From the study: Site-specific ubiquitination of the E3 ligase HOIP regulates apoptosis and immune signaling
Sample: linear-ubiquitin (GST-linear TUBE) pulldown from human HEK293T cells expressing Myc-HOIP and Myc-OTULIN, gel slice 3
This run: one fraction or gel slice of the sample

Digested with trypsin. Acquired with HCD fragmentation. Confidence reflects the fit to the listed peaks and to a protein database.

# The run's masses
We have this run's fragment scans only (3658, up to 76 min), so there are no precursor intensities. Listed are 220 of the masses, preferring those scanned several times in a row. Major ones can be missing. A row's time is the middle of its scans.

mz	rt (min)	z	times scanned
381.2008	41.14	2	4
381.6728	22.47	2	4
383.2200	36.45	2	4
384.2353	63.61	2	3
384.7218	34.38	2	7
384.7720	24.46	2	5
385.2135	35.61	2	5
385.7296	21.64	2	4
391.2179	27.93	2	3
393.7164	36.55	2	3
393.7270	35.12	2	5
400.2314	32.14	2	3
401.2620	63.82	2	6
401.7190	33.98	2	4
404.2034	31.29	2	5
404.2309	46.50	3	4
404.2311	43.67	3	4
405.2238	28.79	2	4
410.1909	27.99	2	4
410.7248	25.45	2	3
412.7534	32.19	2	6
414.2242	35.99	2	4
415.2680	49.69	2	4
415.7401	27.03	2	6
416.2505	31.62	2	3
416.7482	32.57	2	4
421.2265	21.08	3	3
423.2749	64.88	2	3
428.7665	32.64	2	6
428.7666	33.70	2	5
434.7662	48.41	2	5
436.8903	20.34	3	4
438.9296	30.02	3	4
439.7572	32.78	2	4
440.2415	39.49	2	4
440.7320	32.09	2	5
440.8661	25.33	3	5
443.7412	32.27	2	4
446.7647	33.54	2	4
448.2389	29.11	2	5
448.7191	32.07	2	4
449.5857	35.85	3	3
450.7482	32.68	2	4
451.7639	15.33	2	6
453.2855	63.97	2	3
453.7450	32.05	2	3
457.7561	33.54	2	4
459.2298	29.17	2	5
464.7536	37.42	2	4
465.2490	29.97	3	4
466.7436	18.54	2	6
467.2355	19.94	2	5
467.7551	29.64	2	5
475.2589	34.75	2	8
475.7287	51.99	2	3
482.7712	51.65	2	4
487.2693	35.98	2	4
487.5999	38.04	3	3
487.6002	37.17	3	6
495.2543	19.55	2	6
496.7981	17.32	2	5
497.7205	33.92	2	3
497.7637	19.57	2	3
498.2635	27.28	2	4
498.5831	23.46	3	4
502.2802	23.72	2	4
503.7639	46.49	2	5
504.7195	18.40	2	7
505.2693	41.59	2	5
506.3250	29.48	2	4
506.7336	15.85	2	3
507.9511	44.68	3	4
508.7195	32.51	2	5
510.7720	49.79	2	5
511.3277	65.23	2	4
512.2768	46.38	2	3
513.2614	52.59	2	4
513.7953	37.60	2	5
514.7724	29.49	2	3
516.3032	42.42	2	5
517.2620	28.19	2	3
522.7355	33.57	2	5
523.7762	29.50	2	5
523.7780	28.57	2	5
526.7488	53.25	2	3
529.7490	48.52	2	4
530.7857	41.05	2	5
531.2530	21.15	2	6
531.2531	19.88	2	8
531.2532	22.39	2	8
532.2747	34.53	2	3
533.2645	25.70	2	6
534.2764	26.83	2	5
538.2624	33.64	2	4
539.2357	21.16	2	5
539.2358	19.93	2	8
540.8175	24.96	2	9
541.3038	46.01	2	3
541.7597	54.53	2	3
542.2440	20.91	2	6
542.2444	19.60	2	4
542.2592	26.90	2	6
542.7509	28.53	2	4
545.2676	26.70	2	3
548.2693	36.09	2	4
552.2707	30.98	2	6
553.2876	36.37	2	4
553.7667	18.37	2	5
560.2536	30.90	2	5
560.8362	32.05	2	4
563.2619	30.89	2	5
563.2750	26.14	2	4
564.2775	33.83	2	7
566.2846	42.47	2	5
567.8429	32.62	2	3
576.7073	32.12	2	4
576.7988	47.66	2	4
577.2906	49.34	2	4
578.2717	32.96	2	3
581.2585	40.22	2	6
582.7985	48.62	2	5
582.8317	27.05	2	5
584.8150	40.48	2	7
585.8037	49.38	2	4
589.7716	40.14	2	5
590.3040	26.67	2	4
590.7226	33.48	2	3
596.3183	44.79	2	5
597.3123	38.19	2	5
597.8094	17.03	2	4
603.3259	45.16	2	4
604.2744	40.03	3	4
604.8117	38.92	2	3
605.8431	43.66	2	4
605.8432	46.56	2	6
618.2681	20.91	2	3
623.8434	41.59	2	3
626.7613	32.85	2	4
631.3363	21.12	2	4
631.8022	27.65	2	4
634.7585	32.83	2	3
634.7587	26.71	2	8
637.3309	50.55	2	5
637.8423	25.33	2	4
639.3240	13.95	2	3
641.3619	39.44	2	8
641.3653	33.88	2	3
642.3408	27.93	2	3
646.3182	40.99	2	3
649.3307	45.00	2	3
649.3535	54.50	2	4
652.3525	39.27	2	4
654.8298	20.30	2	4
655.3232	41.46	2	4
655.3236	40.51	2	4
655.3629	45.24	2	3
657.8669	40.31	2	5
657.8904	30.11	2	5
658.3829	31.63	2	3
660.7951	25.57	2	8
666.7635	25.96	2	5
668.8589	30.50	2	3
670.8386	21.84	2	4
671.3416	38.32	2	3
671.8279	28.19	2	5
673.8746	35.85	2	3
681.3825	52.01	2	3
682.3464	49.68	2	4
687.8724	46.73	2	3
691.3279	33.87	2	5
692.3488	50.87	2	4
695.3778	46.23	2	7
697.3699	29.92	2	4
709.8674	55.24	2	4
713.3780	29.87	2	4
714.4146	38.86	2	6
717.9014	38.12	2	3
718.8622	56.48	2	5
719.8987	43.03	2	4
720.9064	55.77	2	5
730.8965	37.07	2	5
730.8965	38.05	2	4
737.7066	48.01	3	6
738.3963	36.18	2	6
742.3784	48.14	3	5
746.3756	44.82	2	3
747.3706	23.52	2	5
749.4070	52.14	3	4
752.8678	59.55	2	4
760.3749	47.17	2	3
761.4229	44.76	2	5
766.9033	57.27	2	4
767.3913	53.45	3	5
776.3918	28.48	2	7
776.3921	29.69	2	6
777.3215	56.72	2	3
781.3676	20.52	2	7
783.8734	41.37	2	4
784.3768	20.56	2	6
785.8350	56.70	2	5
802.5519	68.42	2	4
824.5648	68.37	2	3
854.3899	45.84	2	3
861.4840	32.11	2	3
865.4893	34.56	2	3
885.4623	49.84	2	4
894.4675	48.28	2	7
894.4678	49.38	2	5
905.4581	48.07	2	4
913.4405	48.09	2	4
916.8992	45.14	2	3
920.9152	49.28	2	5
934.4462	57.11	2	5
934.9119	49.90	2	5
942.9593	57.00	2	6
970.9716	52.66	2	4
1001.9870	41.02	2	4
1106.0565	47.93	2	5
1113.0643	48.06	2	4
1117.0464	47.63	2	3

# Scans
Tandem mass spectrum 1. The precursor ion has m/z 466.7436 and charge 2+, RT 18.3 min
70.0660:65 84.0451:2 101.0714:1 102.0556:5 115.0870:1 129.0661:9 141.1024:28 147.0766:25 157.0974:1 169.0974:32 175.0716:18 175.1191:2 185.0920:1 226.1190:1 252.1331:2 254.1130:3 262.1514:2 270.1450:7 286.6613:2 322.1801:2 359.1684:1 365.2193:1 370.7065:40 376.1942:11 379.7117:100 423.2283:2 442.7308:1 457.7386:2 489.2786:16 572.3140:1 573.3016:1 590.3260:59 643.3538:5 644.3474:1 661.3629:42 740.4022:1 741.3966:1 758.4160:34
Matched peaks: [(175.1191, "y1 +R"), (489.2786, "y4 +ADK"), (590.3260, "y5 +T"), (661.3629, "y6 +A"), (758.4160, "y7 +P"), (379.7117, "y7 2+"), (423.2283, "y8 2+ +S"), (175.0716, "b2 +SS"), (572.3140, "y5-H2O"), (573.3016, "y5-NH3"), (286.6613, "y5-H2O 2+"), (643.3538, "y6-H2O"), (322.1801, "y6-H2O 2+"), (740.4022, "y7-H2O"), (741.3966, "y7-NH3"), (370.7065, "y7-H2O 2+"), (254.1130, "b3-H2O"), (147.0766, "a2"), (457.7386, "parent-H2O 2+"), (141.1024, "PA-CO internal"), (157.0974, "SP-CO internal"), (169.0974, "PA internal"), (185.0920, "SP internal"), (252.1331, "PAT-H2O internal"), (270.1450, "PAT internal"), (70.0660, "Imm-P")]
Best match: SSPATADKR
Assignment confidence: firm

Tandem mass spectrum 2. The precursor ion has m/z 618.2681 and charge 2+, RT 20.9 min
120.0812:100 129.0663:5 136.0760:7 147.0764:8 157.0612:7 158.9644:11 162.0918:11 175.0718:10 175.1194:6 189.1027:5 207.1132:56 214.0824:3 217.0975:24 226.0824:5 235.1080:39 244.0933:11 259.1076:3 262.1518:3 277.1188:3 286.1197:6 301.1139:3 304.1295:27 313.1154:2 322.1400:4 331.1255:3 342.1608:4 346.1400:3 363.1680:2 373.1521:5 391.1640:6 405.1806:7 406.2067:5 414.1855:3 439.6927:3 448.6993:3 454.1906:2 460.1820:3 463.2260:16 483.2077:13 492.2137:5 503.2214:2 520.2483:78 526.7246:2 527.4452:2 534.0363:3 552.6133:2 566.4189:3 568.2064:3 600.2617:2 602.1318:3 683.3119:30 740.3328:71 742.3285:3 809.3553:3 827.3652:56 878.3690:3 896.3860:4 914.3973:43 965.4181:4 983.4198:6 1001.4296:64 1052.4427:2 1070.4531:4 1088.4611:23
Matched peaks: [(175.1194, "y1 +R"), (262.1518, "y2 +S"), (406.2067, "y4 +GS"), (463.2260, "y5 +G"), (520.2483, "y6 +G"), (683.3119, "y7 +Y"), (342.1608, "y7 2+"), (740.3328, "y8 +G"), (827.3652, "y9 +S"), (414.1855, "y9 2+"), (914.3973, "y10 +S"), (1001.4296, "y11 +S"), (1088.4611, "y12 +S"), (235.1080, "b2 +FS"), (322.1400, "b3 +S"), (503.2214, "y6-NH3"), (809.3553, "y9-H2O"), (405.1806, "y9-H2O 2+"), (896.3860, "y10-H2O"), (448.6993, "y10-H2O 2+"), (983.4198, "y11-H2O"), (492.2137, "y11-H2O 2+"), (1070.4531, "y12-H2O"), (217.0975, "b2-H2O"), (304.1295, "b3-H2O"), (391.1640, "b4-H2O"), (207.1132, "a2"), (147.0764, "SS-CO internal"), (157.0612, "SS-H2O internal"), (175.0718, "SS internal"), (120.0812, "Imm-F"), (136.0760, "Imm-Y")]
Best match: FSSSSGYGGGSSR
Assignment confidence: firm

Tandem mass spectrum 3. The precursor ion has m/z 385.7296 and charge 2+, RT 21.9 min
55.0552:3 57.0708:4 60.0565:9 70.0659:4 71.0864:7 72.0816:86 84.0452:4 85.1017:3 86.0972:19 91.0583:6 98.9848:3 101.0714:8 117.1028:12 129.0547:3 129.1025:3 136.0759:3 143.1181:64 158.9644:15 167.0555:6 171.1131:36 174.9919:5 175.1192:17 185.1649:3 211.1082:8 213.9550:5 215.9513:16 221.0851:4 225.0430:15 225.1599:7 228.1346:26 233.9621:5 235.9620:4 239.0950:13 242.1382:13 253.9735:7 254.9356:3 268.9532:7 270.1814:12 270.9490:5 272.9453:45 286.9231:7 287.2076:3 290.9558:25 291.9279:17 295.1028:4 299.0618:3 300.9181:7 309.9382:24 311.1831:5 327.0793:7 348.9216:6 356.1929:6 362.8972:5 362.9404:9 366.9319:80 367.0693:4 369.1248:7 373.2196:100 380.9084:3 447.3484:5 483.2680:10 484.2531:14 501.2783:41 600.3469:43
Matched peaks: [(175.1192, "y1 +R"), (373.2196, "y3 +PT"), (501.2783, "y4 +Q"), (600.3469, "y5 +V"), (171.1131, "b2 +GL"), (270.1814, "b3 +V"), (356.1929, "y3-NH3"), (483.2680, "y4-H2O"), (484.2531, "y4-NH3"), (242.1382, "y4-H2O 2+"), (143.1181, "a2"), (228.1346, "VQ internal"), (70.0659, "Imm-P"), (72.0816, "Imm-V"), (84.0452, "Imm-Q-NH3"), (86.0972, "Imm-L/I"), (101.0714, "Imm-Q")]
Best match: GLVQPTR
Assignment confidence: good

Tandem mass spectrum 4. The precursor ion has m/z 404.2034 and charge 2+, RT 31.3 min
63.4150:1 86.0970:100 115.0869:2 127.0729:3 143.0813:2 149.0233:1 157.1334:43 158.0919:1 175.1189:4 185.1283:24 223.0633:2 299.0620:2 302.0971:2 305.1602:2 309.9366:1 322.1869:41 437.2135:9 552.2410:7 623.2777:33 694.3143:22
Matched peaks: [(175.1189, "y1 +R"), (322.1869, "y2 +F"), (437.2135, "y3 +D"), (552.2410, "y4 +D"), (623.2777, "y5 +A"), (694.3143, "y6 +A"), (185.1283, "b2 +LA"), (158.0919, "y1-NH3"), (305.1602, "y2-NH3"), (157.1334, "a2"), (115.0869, "AA-CO internal"), (143.0813, "AA internal"), (302.0971, "ADD internal"), (86.0970, "Imm-L/I")]
Best match: LAADDFR
Assignment confidence: firm

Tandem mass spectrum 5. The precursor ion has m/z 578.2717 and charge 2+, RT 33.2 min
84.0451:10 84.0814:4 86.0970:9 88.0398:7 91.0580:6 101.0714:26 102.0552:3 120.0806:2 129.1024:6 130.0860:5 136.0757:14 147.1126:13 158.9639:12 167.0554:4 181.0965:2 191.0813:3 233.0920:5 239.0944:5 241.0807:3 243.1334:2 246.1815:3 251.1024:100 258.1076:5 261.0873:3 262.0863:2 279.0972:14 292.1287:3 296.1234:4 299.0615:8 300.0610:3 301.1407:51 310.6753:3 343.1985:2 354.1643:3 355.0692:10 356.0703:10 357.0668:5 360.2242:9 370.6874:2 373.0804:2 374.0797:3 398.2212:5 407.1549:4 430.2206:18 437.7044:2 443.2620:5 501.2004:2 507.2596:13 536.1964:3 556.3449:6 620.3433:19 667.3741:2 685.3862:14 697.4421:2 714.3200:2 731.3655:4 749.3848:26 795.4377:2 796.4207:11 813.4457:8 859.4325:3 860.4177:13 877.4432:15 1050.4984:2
Matched peaks: [(147.1126, "y1 +K"), (246.1815, "y2 +V"), (360.2242, "y3 +N"), (507.2596, "y4 +M[Oxidation]"), (620.3433, "y5 +L"), (310.6753, "y5 2+"), (749.3848, "y6 +E"), (877.4432, "y7 +Q"), (279.0972, "b2 +DY"), (407.1549, "b3 +Q"), (536.1964, "b4 +E"), (129.1024, "y1-H2O"), (130.0860, "y1-NH3"), (343.1985, "y3-NH3"), (443.2620, "y4-CH4SO"), (556.3449, "y5-CH4SO"), (685.3862, "y6-CH4SO"), (813.4457, "y7-CH4SO"), (859.4325, "y7-H2O"), (860.4177, "y7-NH3"), (430.2206, "y7-H2O 2+"), (261.0873, "b2-H2O"), (88.0398, "a1"), (251.1024, "a2"), (243.1334, "EL internal"), (258.1076, "QE internal"), (262.0863, "M[Oxidation]N internal"), (292.1287, "YQ internal"), (84.0451, "Imm-E-H2O"), (84.0814, "Imm-K-NH3"), (86.0970, "Imm-L/I"), (101.0714, "Imm-Q"), (102.0552, "Imm-E"), (136.0757, "Imm-Y")]
Best match: DYQELM[Oxidation]NVK
Assignment confidence: firm

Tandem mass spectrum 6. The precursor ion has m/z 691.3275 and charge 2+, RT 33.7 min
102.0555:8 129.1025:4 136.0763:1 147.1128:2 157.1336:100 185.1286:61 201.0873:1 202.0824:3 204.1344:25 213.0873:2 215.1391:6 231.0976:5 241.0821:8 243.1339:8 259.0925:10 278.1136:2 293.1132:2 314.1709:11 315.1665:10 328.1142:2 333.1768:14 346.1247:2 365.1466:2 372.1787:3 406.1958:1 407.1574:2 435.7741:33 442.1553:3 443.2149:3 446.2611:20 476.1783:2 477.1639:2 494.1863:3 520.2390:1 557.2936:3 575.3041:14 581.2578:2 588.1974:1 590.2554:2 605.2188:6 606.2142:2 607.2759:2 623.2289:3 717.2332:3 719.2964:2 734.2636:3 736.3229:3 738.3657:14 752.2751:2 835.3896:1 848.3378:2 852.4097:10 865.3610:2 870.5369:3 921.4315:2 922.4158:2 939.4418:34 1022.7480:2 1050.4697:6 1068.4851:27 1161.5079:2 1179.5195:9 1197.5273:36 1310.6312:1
Matched peaks: [(147.1128, "y1 +K"), (204.1344, "y2 +G"), (333.1768, "y3 +E"), (446.2611, "y4 +L"), (575.3041, "y5 +E"), (738.3657, "y6 +Y"), (852.4097, "y7 +N"), (939.4418, "y8 +S"), (1068.4851, "y9 +E"), (1197.5273, "y10 +E"), (185.1286, "b2 +AL"), (314.1709, "b3 +E"), (443.2149, "b4 +E"), (129.1025, "y1-H2O"), (315.1665, "y3-H2O"), (557.2936, "y5-H2O"), (835.3896, "y7-NH3"), (921.4315, "y8-H2O"), (922.4158, "y8-NH3"), (1050.4697, "y9-H2O"), (1179.5195, "y10-H2O"), (157.1336, "a2"), (202.0824, "SN internal"), (215.1391, "LE-CO internal"), (231.0976, "EE-CO internal"), (241.0821, "EE-H2O internal"), (243.1339, "LE internal"), (259.0925, "EE internal"), (278.1136, "NY internal"), (293.1132, "YE internal"), (328.1142, "EES-H2O internal"), (346.1247, "EES internal"), (365.1466, "SNY internal"), (372.1787, "LEE internal"), (406.1958, "YEL internal"), (407.1574, "NYE internal"), (494.1863, "ESNY internal"), (520.2390, "NYEL internal"), (102.0555, "Imm-E"), (136.0763, "Imm-Y")]
Best match: ALEESNYELEGK
Assignment confidence: firm

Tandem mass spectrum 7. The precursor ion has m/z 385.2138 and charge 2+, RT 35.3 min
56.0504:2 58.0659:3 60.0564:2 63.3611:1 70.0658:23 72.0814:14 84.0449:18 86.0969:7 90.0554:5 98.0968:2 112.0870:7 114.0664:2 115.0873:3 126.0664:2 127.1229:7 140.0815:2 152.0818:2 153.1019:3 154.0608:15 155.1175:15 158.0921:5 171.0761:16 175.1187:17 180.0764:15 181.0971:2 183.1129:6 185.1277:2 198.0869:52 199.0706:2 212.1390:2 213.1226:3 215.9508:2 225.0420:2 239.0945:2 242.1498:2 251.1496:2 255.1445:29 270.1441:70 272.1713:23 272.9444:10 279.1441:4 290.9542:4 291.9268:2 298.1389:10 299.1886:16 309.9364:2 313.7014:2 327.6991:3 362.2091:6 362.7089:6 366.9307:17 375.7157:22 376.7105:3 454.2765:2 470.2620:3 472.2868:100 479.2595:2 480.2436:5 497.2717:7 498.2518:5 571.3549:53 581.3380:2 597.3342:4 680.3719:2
Matched peaks: [(175.1187, "y1 +R"), (272.1713, "y2 +P"), (472.2868, "y4 +SI"), (298.1389, "b3 +APQ[Deamidated]"), (498.2518, "b5 +SI"), (158.0921, "y1-NH3"), (255.1445, "y2-NH3"), (454.2765, "y4-H2O"), (680.3719, "y6-H2O"), (480.2436, "b5-H2O"), (270.1441, "a3"), (470.2620, "a5"), (70.0658, "Imm-P"), (86.0969, "Imm-L/I"), (112.0870, "Imm-R-NH3")]
Best match: APQ[Deamidated]SIPR
Assignment confidence: fair

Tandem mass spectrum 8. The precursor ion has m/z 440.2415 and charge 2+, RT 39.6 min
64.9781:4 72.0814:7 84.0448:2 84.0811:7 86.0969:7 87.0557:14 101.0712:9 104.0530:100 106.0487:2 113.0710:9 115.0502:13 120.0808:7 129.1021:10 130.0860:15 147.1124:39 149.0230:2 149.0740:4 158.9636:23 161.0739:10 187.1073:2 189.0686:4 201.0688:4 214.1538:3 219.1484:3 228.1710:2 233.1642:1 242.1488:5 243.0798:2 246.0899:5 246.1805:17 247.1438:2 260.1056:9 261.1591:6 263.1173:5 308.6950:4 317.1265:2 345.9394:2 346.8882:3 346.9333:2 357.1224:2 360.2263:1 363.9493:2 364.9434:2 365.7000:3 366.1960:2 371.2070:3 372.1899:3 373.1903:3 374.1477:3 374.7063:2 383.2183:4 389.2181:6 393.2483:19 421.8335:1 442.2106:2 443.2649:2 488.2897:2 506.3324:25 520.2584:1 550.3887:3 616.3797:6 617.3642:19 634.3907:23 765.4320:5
Matched peaks: [(147.1124, "y1 +K"), (246.1805, "y2 +V"), (393.2483, "y3 +F"), (506.3324, "y4 +I"), (634.3907, "y5 +Q"), (765.4320, "y6 +M"), (383.2183, "y6 2+"), (115.0502, "b2 +GG"), (246.0899, "b3 +M"), (374.1477, "b4 +Q"), (129.1021, "y1-H2O"), (130.0860, "y1-NH3"), (228.1710, "y2-H2O"), (617.3642, "y5-NH3"), (374.7063, "y6-NH3 2+"), (357.1224, "b4-NH3"), (87.0557, "a2"), (161.0739, "GM-CO internal"), (189.0686, "GM internal"), (214.1538, "QI-CO internal"), (219.1484, "FV-CO internal"), (233.1642, "IF-CO internal"), (242.1488, "QI internal"), (247.1438, "FV internal"), (260.1056, "MQ internal"), (261.1591, "IF internal"), (317.1265, "GMQ internal"), (360.2263, "IFV internal"), (373.1903, "MQI internal"), (389.2181, "QIF internal"), (520.2584, "MQIF internal"), (72.0814, "Imm-V"), (84.0448, "Imm-Q-NH3"), (84.0811, "Imm-K-NH3"), (86.0969, "Imm-L/I"), (101.0712, "Imm-Q"), (104.0530, "Imm-M"), (120.0808, "Imm-F")]
Best match: GGMQIFVK
Assignment confidence: firm

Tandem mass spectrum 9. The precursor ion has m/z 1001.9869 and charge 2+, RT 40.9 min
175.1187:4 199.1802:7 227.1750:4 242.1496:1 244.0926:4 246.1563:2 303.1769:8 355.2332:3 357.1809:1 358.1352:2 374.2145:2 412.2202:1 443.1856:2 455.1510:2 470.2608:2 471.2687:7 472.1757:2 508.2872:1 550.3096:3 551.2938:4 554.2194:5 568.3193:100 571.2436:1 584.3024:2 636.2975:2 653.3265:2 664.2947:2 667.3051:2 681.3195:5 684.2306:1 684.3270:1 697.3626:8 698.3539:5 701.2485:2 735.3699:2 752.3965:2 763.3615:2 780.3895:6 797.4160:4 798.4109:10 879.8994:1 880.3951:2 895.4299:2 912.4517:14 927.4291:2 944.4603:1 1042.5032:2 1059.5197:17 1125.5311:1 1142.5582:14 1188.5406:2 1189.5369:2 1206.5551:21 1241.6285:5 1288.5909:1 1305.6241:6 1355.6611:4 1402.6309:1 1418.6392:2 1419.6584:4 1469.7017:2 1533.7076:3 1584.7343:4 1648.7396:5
Matched peaks: [(175.1187, "y1 +R"), (246.1563, "y2 +A"), (303.1769, "y3 +G"), (374.2145, "y4 +A"), (471.2687, "y5 +P"), (568.3193, "y6 +P"), (697.3626, "y7 +E"), (798.4109, "y8 +T"), (912.4517, "y9 +N"), (1059.5197, "y10 +F"), (1206.5551, "y11 +M[Oxidation]"), (1305.6241, "y12 +V"), (1419.6584, "y13 +N"), (1533.7076, "y14 +N"), (1648.7396, "y15 +D"), (227.1750, "b2 +LL"), (355.2332, "b3 +Q"), (470.2608, "b4 +D"), (584.3024, "b5 +N"), (797.4160, "b7 +NV"), (551.2938, "y6-NH3"), (895.4299, "y9-NH3"), (1042.5032, "y10-NH3"), (1142.5582, "y11-CH4SO"), (1189.5369, "y11-NH3"), (1241.6285, "y12-CH4SO"), (1355.6611, "y13-CH4SO"), (1402.6309, "y13-NH3"), (1584.7343, "y15-CH4SO"), (879.8994, "y16-H2O 2+"), (880.3951, "y16-NH3 2+"), (681.3195, "b6-NH3"), (780.3895, "b7-NH3"), (927.4291, "b8-NH3"), (1188.5406, "b10-NH3"), (1288.5909, "b11-H2O"), (199.1802, "a2"), (242.1496, "LQ internal"), (244.0926, "QD internal"), (358.1352, "QDN internal"), (443.1856, "DNNV internal"), (472.1757, "QDNN internal")]
Best match: LLQDNNVM[Oxidation]FNTEPPAGAR
Assignment confidence: firm

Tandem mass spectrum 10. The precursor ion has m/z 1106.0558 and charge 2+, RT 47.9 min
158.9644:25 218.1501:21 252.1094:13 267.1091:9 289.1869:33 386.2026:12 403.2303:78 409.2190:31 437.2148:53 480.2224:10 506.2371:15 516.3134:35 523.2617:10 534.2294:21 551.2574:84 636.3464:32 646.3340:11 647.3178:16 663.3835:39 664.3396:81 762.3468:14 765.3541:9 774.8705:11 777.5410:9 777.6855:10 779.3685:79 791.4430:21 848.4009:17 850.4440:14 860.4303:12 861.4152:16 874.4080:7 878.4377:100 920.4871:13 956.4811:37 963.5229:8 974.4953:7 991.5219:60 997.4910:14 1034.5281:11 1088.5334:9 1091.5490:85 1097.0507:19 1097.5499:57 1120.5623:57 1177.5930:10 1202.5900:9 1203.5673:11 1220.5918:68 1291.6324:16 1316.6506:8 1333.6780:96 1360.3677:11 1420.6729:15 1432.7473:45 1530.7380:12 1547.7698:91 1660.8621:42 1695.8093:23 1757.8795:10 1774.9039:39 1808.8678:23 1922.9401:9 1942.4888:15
Matched peaks: [(218.1501, "y2 +AK"), (289.1869, "y3 +A"), (403.2303, "y4 +N"), (516.3134, "y5 +I"), (663.3835, "y6 +F"), (791.4430, "y7 +Q"), (920.4871, "y8 +E"), (1034.5281, "y9 +N"), (1091.5490, "y10 +G"), (1220.5918, "y11 +E"), (1333.6780, "y12 +L"), (1432.7473, "y13 +V"), (1547.7698, "y14 +D"), (1660.8621, "y15 +I"), (1774.9039, "y16 +N"), (956.4811, "y17 2+ +H"), (437.2148, "b4"), (551.2574, "b5 +N"), (664.3396, "b6 +I"), (779.3685, "b7 +D"), (878.4377, "b8 +V"), (991.5219, "b9 +L"), (1120.5623, "b10 +E"), (1177.5930, "b11 +G"), (1291.6324, "b12 +N"), (1420.6729, "b13 +E"), (774.8705, "b14 2+ +Q"), (1695.8093, "b15 +F"), (848.4009, "b15 2+"), (1808.8678, "b16 +I"), (1922.9401, "b17 +N"), (997.4910, "b18 2+ +A"), (386.2026, "y4-NH3"), (1202.5900, "y11-H2O"), (1203.5673, "y11-NH3"), (1316.6506, "y12-NH3"), (1757.8795, "y16-NH3"), (534.2294, "b5-NH3"), (646.3340, "b6-H2O"), (647.3178, "b6-NH3"), (762.3468, "b7-NH3"), (860.4303, "b8-H2O"), (861.4152, "b8-NH3"), (974.4953, "b9-NH3"), (409.2190, "a4"), (523.2617, "a5"), (636.3464, "a6"), (850.4440, "a8"), (963.5229, "a9"), (1097.0507, "parent-H2O 2+"), (1097.5499, "parent-NH3 2+"), (252.1094, "HN internal"), (267.1091, "EH internal"), (480.2224, "HNID internal")]
Best match: LGEHNIDVLEGNEQFINAAK
Assignment confidence: firm

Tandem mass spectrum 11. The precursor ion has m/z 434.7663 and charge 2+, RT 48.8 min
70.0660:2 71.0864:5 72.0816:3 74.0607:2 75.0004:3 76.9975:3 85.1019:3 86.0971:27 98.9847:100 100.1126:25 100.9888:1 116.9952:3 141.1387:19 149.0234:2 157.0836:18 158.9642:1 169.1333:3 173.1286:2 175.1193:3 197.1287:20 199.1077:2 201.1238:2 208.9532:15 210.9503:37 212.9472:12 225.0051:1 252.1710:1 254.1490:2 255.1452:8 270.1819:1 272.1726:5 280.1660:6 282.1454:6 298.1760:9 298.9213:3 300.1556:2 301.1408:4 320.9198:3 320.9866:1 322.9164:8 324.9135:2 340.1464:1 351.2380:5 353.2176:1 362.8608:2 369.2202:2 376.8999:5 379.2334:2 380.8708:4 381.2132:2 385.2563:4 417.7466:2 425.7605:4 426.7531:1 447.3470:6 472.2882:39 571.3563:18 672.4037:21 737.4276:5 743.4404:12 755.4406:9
Matched peaks: [(175.1193, "y1 +R"), (272.1726, "y2 +P"), (472.2882, "y4 +IS"), (571.3563, "y5 +V"), (755.4406, "y7 +SP"), (201.1238, "b2 +LS"), (298.1760, "b3 +P"), (255.1452, "y2-NH3"), (737.4276, "y7-H2O"), (369.2202, "y7-H2O 2+"), (280.1660, "b3-H2O"), (379.2334, "b4-H2O"), (173.1286, "a2"), (270.1819, "a3"), (425.7605, "parent-H2O 2+"), (70.0660, "Imm-P"), (72.0816, "Imm-V"), (86.0971, "Imm-L/I")]
Best match: LSPVISPR
Assignment confidence: good

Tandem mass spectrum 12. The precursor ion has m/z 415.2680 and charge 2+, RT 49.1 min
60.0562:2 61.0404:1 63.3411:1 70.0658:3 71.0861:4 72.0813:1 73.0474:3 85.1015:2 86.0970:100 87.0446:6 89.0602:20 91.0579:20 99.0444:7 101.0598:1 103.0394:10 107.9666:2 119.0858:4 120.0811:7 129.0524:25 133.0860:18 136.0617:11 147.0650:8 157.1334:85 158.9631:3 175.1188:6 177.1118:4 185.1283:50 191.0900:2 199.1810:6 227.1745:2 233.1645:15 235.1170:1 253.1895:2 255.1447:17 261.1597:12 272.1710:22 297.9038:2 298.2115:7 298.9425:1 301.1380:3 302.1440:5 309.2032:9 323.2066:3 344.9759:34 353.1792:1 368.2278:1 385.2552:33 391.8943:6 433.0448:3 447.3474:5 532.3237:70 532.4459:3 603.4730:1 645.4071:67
Matched peaks: [(175.1188, "y1 +R"), (272.1710, "y2 +P"), (385.2552, "y3 +I"), (532.3237, "y4 +F"), (645.4071, "y5 +L"), (323.2066, "y5 2+"), (185.1283, "b2 +AL"), (298.2115, "b3 +L"), (255.1447, "y2-NH3"), (368.2278, "y3-NH3"), (157.1334, "a2"), (199.1810, "LL-CO internal"), (227.1745, "LL internal"), (233.1645, "LF-CO internal"), (261.1597, "LF internal"), (70.0658, "Imm-P"), (86.0970, "Imm-L/I"), (120.0811, "Imm-F")]
Best match: ALLFIPR
Assignment confidence: good

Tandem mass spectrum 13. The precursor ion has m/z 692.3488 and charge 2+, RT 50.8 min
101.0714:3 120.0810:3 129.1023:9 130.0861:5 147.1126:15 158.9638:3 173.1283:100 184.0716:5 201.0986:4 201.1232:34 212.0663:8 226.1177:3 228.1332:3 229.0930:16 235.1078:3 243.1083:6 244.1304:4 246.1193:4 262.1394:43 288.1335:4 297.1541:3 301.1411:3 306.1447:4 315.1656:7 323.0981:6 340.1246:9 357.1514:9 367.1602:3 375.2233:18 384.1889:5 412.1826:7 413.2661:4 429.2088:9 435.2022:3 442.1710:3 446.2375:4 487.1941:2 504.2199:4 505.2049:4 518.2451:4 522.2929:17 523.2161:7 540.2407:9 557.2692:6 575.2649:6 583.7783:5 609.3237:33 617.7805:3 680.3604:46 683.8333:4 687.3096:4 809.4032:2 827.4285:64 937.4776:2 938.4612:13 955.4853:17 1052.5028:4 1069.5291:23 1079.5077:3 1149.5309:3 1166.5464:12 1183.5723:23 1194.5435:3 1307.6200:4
Matched peaks: [(147.1126, "y1 +K"), (262.1394, "y2 +D"), (375.2233, "y3 +I"), (522.2929, "y4 +F"), (609.3237, "y5 +S"), (680.3604, "y6 +A"), (827.4285, "y7 +F"), (955.4853, "y8 +Q"), (1069.5291, "y9 +N"), (1183.5723, "y10 +N"), (201.1232, "b2 +SL"), (315.1656, "b3 +N"), (429.2088, "b4 +N"), (557.2692, "b5 +Q"), (129.1023, "y1-H2O"), (130.0861, "y1-NH3"), (244.1304, "y2-H2O"), (937.4776, "y8-H2O"), (938.4612, "y8-NH3"), (1052.5028, "y9-NH3"), (1166.5464, "y10-NH3"), (583.7783, "y10-NH3 2+"), (297.1541, "b3-H2O"), (412.1826, "b4-NH3"), (540.2407, "b5-NH3"), (687.3096, "b6-NH3"), (173.1283, "a2"), (683.8333, "parent-NH3 2+"), (201.0986, "NN-CO internal"), (228.1332, "LN internal"), (229.0930, "NN internal"), (235.1078, "SF internal"), (243.1083, "NQ internal"), (288.1335, "FAS-H2O internal"), (306.1447, "FAS internal"), (357.1514, "NNQ internal"), (504.2199, "NNQF internal"), (101.0714, "Imm-Q"), (120.0810, "Imm-F")]
Best match: SLNNQFASFIDK
Assignment confidence: firm

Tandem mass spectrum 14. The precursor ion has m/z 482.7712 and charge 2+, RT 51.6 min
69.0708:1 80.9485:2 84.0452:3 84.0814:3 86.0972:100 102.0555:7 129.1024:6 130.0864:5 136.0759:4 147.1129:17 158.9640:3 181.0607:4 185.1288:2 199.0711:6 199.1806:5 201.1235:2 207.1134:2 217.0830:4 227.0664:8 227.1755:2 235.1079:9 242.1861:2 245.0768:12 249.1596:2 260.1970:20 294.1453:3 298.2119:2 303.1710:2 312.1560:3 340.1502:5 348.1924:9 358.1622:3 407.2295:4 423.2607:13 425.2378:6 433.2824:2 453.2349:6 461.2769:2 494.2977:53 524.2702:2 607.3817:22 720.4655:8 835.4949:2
Matched peaks: [(147.1129, "y1 +K"), (260.1970, "y2 +L"), (423.2607, "y3 +Y"), (494.2977, "y4 +A"), (607.3817, "y5 +I"), (720.4655, "y6 +L"), (835.4949, "y7 +D"), (245.0768, "b2 +ED"), (358.1622, "b3 +L"), (129.1024, "y1-H2O"), (130.0864, "y1-NH3"), (242.1861, "y2-H2O"), (227.0664, "b2-H2O"), (340.1502, "b3-H2O"), (453.2349, "b4-H2O"), (524.2702, "b5-H2O"), (102.0555, "a1"), (217.0830, "a2"), (185.1288, "IA internal"), (199.1806, "LI-CO internal"), (207.1134, "AY-CO internal"), (227.1755, "LI internal"), (235.1079, "AY internal"), (298.2119, "LIA internal"), (348.1924, "IAY internal"), (461.2769, "LIAY internal"), (84.0452, "Imm-E-H2O"), (84.0814, "Imm-K-NH3"), (86.0972, "Imm-L/I"), (136.0759, "Imm-Y")]
Best match: EDLIAYLK
Assignment confidence: firm

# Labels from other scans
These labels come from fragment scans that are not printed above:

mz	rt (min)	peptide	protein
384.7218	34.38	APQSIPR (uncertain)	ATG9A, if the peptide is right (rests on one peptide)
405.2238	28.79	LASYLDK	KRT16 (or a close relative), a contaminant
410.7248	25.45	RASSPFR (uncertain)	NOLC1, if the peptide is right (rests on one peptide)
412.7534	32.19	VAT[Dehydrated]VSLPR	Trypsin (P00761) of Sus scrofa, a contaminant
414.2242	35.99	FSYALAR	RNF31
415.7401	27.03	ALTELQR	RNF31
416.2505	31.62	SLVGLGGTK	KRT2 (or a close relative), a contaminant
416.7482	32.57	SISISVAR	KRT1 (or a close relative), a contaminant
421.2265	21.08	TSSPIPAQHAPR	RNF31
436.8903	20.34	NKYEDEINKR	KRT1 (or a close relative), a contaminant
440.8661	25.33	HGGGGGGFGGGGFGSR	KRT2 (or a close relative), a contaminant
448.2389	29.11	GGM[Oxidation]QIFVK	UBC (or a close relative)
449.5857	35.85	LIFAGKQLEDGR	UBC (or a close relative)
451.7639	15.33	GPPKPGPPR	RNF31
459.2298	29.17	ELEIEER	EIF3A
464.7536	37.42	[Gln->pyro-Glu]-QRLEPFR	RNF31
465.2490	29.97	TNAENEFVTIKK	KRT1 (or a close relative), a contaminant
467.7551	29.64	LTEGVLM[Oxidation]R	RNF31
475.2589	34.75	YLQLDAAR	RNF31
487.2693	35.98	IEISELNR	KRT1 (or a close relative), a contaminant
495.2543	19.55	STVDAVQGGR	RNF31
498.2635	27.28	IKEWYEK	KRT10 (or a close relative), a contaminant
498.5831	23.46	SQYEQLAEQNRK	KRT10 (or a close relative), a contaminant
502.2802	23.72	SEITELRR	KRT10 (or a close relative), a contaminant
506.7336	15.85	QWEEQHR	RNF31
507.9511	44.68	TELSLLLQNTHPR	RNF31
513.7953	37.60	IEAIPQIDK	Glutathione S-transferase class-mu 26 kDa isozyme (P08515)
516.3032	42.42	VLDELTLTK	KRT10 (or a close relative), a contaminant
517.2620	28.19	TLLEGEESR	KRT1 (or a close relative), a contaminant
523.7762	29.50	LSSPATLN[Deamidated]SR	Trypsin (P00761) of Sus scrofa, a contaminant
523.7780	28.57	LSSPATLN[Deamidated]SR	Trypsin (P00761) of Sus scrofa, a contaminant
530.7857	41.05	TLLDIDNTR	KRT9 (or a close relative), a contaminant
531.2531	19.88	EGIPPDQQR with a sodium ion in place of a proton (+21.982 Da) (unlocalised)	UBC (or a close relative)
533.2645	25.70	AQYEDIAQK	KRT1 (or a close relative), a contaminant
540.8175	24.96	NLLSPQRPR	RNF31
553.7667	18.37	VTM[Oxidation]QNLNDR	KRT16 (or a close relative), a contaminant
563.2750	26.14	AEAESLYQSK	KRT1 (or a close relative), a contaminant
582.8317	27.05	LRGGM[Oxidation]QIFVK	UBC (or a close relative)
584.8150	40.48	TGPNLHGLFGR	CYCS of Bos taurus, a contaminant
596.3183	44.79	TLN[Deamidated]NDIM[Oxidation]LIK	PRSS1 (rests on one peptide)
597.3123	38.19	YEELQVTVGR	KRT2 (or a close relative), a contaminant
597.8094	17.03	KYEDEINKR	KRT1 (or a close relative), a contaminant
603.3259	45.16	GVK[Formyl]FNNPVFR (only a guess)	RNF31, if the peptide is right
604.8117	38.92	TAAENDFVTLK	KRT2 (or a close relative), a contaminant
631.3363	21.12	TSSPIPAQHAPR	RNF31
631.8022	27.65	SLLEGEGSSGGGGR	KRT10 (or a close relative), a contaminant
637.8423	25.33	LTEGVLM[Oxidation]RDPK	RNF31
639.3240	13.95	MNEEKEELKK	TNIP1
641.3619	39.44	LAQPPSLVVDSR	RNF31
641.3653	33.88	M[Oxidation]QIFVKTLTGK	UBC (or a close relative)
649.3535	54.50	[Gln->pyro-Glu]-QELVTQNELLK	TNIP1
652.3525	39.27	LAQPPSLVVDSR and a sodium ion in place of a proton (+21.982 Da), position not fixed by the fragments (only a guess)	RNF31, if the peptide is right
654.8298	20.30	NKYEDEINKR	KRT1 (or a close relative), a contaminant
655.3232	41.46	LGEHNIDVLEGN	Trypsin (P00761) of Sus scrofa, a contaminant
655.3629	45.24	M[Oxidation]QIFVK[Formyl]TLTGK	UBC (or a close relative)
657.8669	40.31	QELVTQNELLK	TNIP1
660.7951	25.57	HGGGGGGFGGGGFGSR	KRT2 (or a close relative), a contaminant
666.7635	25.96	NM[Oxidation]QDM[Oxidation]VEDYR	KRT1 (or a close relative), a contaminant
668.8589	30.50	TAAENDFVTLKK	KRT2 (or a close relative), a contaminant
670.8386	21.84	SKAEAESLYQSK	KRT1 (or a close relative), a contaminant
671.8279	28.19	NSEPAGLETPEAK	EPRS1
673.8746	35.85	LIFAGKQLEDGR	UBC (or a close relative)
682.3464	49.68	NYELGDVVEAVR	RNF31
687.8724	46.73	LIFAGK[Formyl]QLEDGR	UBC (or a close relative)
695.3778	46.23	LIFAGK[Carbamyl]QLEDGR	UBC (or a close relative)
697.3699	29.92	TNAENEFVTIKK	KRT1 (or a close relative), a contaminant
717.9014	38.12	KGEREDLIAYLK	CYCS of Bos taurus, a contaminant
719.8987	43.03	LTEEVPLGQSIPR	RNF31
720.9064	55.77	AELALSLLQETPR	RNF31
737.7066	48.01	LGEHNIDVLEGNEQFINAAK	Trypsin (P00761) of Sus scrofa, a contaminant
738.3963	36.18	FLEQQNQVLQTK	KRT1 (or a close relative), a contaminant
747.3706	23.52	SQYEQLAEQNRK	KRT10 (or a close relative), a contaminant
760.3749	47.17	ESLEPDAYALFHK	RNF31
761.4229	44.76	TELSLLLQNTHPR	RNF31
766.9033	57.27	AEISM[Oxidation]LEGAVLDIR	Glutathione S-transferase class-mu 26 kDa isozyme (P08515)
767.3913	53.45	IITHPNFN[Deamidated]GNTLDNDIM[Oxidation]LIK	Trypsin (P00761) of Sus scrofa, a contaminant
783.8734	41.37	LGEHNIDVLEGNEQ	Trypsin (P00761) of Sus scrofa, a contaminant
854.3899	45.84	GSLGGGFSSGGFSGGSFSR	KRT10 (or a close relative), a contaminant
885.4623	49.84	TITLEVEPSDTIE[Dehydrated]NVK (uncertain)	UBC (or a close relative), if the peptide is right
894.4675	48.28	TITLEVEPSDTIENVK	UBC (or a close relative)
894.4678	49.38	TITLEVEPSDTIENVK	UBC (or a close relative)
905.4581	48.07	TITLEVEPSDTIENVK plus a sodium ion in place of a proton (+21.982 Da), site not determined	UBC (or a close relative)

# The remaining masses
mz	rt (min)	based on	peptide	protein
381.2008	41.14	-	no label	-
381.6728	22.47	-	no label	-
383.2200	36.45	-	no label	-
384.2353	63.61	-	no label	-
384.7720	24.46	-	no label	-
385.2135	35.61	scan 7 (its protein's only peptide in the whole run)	APQ[Deamidated]SIPR (uncertain)	ATG9A, if the peptide is right (rests on one peptide)
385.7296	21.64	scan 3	GLVQPTR	Glutathione S-transferase class-mu 26 kDa isozyme (P08515)
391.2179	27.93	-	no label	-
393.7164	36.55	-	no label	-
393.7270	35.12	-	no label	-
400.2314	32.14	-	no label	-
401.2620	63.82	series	probably a PEG-type polymer or detergent, one of a series with steps of C2H4O	-
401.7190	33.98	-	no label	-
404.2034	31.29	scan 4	LAADDFR	KRT16 (or a close relative), a contaminant
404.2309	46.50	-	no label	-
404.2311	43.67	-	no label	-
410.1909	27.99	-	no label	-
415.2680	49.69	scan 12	ALLFIPR	HSP90AB1 (or a close relative)
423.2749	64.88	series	probably a PEG-type polymer or detergent, one of a series with steps of C2H4O	-
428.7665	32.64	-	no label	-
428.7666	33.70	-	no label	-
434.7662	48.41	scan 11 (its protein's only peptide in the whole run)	LSPVISPR	PDE4D (or a close relative) (rests on one peptide)
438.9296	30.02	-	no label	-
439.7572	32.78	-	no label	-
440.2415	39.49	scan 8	GGMQIFVK	UBC (or a close relative)
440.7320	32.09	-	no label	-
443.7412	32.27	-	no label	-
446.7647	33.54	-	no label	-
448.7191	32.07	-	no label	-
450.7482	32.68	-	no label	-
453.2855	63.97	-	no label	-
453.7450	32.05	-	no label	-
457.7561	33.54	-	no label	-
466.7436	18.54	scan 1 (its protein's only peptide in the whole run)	SSPATADKR	SHROOM3 (rests on one peptide)
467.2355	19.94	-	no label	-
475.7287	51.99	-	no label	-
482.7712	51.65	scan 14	EDLIAYLK	CYCS of Bos taurus, a contaminant
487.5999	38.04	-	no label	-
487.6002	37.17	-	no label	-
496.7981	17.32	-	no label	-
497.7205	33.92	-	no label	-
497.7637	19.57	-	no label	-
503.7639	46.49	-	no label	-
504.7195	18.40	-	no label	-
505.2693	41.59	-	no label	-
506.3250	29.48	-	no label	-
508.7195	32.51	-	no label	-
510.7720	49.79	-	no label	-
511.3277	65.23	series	probably a PEG-type polymer or detergent, one of a series with steps of C2H4O	-
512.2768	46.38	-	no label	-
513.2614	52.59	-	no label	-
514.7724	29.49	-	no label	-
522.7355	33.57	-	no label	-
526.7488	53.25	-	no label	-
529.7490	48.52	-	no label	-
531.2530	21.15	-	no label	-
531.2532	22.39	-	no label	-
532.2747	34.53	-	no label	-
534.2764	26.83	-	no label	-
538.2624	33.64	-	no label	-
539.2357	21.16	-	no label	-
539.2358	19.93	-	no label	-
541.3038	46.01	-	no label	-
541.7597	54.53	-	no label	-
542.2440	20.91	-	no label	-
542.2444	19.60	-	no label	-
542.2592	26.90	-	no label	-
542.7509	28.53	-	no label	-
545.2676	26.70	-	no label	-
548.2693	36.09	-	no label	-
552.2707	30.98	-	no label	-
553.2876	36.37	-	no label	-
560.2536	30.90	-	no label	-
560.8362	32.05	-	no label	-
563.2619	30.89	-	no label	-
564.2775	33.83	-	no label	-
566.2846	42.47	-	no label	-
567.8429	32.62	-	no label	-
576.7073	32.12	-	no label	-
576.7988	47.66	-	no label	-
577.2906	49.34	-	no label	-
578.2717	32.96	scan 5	DYQELM[Oxidation]NVK	KRT2 (or a close relative), a contaminant
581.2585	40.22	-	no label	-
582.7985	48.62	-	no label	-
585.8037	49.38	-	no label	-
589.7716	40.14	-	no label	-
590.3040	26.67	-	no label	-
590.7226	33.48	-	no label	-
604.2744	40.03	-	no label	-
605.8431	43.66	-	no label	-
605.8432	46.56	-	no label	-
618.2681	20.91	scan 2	FSSSSGYGGGSSR	KRT9 (or a close relative), a contaminant
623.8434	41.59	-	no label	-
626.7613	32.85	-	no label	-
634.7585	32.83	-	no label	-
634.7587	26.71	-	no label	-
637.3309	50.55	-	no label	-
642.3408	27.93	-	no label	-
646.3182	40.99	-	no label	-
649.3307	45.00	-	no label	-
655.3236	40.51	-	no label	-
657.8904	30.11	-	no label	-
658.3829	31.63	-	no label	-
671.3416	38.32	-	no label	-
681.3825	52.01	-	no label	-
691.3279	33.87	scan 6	ALEESNYELEGK	KRT10 (or a close relative), a contaminant
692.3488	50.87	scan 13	SLNNQFASFIDK	KRT1 (or a close relative), a contaminant
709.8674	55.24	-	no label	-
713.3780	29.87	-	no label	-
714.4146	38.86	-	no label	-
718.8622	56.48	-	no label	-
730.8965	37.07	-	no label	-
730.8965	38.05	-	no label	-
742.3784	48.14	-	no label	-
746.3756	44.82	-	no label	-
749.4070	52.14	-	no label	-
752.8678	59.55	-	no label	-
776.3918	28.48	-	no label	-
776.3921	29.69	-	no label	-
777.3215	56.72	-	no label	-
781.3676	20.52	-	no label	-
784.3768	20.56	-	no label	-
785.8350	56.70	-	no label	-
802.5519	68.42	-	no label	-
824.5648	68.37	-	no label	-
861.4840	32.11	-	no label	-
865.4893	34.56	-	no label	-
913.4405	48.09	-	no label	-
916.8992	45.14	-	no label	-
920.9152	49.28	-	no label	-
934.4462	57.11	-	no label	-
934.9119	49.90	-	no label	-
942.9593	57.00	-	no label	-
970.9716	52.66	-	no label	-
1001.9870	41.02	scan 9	LLQDNNVM[Oxidation]FNTEPPAGAR	RNF31
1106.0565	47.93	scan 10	LGEHNIDVLEGNEQFINAAK	Trypsin (P00761) of Sus scrofa, a contaminant
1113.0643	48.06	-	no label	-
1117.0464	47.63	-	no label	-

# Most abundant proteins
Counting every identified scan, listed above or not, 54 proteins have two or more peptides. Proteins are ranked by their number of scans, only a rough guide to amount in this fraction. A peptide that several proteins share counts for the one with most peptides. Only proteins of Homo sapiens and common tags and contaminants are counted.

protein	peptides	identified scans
Trypsin (P00761, Sus scrofa), a common contaminant	15	327
Polyubiquitin-C (UBC, P0CG48) (or a close relative)	14	213
E3 ubiquitin-protein ligase RNF31 (RNF31, Q96EP0)	43	186
Keratin, type II cytoskeletal 1 (KRT1, P04264), a common contaminant	35	118
Keratin, type I cytoskeletal 10 (KRT10, P13645), a common contaminant	24	94
Keratin, type II cytoskeletal 2 epidermal (KRT2, P35908), a common contaminant	31	92
Clathrin heavy chain 1 (CLTC, Q00610)	33	72
Bifunctional glutamate/proline--tRNA ligase (EPRS1, P07814)	31	55
Keratin, type I cytoskeletal 9 (KRT9, P35527), a common contaminant	11	42
TNFAIP3-interacting protein 1 (TNIP1, Q15025)	5	39
Keratin, type I cytoskeletal 16 (KRT16, P08779) (or a close relative), a common contaminant	10	31
Glutathione S-transferase class-mu 26 kDa isozyme (P08515, Schistosoma japonicum)	10	31
Cytochrome c (CYCS, P62894, Bos taurus), a common contaminant	8	31
Structural maintenance of chromosomes protein 4 (SMC4, Q9NTJ3)	21	30
DNA mismatch repair protein Msh6 (MSH6, P52701)	15	18
Eukaryotic translation initiation factor 3 subunit A (EIF3A, Q14152)	14	17
Heat shock 70 kDa protein 1A (HSPA1A, P0DMV8)	11	14
Glycogen debranching enzyme (AGL, P35573)	10	14
Gem-associated protein 5 (GEMIN5, Q8TEQ6)	10	14
Heat shock protein HSP 90-beta (HSP90AB1, P08238) (or a close relative)	10	13
Keratin, type II cytoskeletal 5 (KRT5, P13647), a common contaminant	9	13
TRPM8 channel-associated factor 1 (TCAF1, Q9Y4C2)	7	9
Ras GTPase-activating-like protein IQGAP3 (IQGAP3, Q86VI3)	7	9
Keratin, type II cytoskeletal 6B (KRT6B, P04259) (or a close relative), a common contaminant	6	8
Early endosome antigen 1 (EEA1, Q15075)	6	7
Ubiquitin thioesterase otulin (OTULIN, Q96BN8)	5	7
Keratin, type I cytoskeletal 14 (KRT14, P02533), a common contaminant	4	7
Phosphatidylinositol 4-phosphate 3-kinase C2 domain-containing subunit alpha (PIK3C2A, O00443)	6	6
Alpha-enolase (ENO1, P06733)	4	6
C-Jun-amino-terminal kinase-interacting protein 4 (SPAG9, O60271)	5	5
Keratin, type II cytoskeletal 1b (KRT77, Q7Z794), a common contaminant	5	5
DNA topoisomerase 2-alpha (TOP2A, P11388)	4	4
Large proline-rich protein BAG6 (BAG6, P46379)	4	4
Albumin (ALB, P02769, Bos taurus), a common contaminant	4	4
Actin, cytoplasmic 2 (ACTG1, P63261) (or a close relative)	3	4
Phosphoglycerate kinase 1 (PGK1, P00558)	3	3
Protein scribble homolog (SCRIB, Q14160)	3	3
Enhancer of mRNA-decapping protein 4 (EDC4, Q6P2E9)	3	3
Nuclear pore complex protein Nup153 (NUP153, P49790)	3	3
Keratin, type II cytoskeletal 6C (KRT6C, P48668) (or a close relative), a common contaminant	2	3
Dermcidin (DCD, P81605), a common contaminant	2	3
Mitogen-activated protein kinase kinase kinase kinase 4 (MAP4K4, O95819) (or a close relative)	2	3
Enolase 1 (ENO1, P00924, Saccharomyces cerevisiae), a common contaminant	2	3
Heat shock protein HSP 90-alpha (HSP90AA1, P07900)	2	2
Protein diaphanous homolog 1 (DIAPH1, O60610)	2	2
tRNA (guanosine(18)-2'-O)-methyltransferase TARBP1 (TARBP1, Q13395)	2	2
DNA excision repair protein ERCC-6-like (ERCC6L, Q2NKX8)	2	2
Cyclin-G-associated kinase (GAK, O14976)	2	2
Keratin, type I cytoskeletal 17 (KRT17, Q04695), a common contaminant	2	2
Keratinocyte proline-rich protein (KPRP, Q5T749), a common contaminant	2	2
Asparagine synthetase [glutamine-hydrolyzing] (ASNS, P08243)	2	2
RNA helicase aquarius (AQR, O60306)	2	2
Filaggrin-2 (FLG2, Q5D862), a common contaminant	2	2
Alpha-1-antiproteinase (SERPINA1, P34955, Bos taurus), a common contaminant	2	2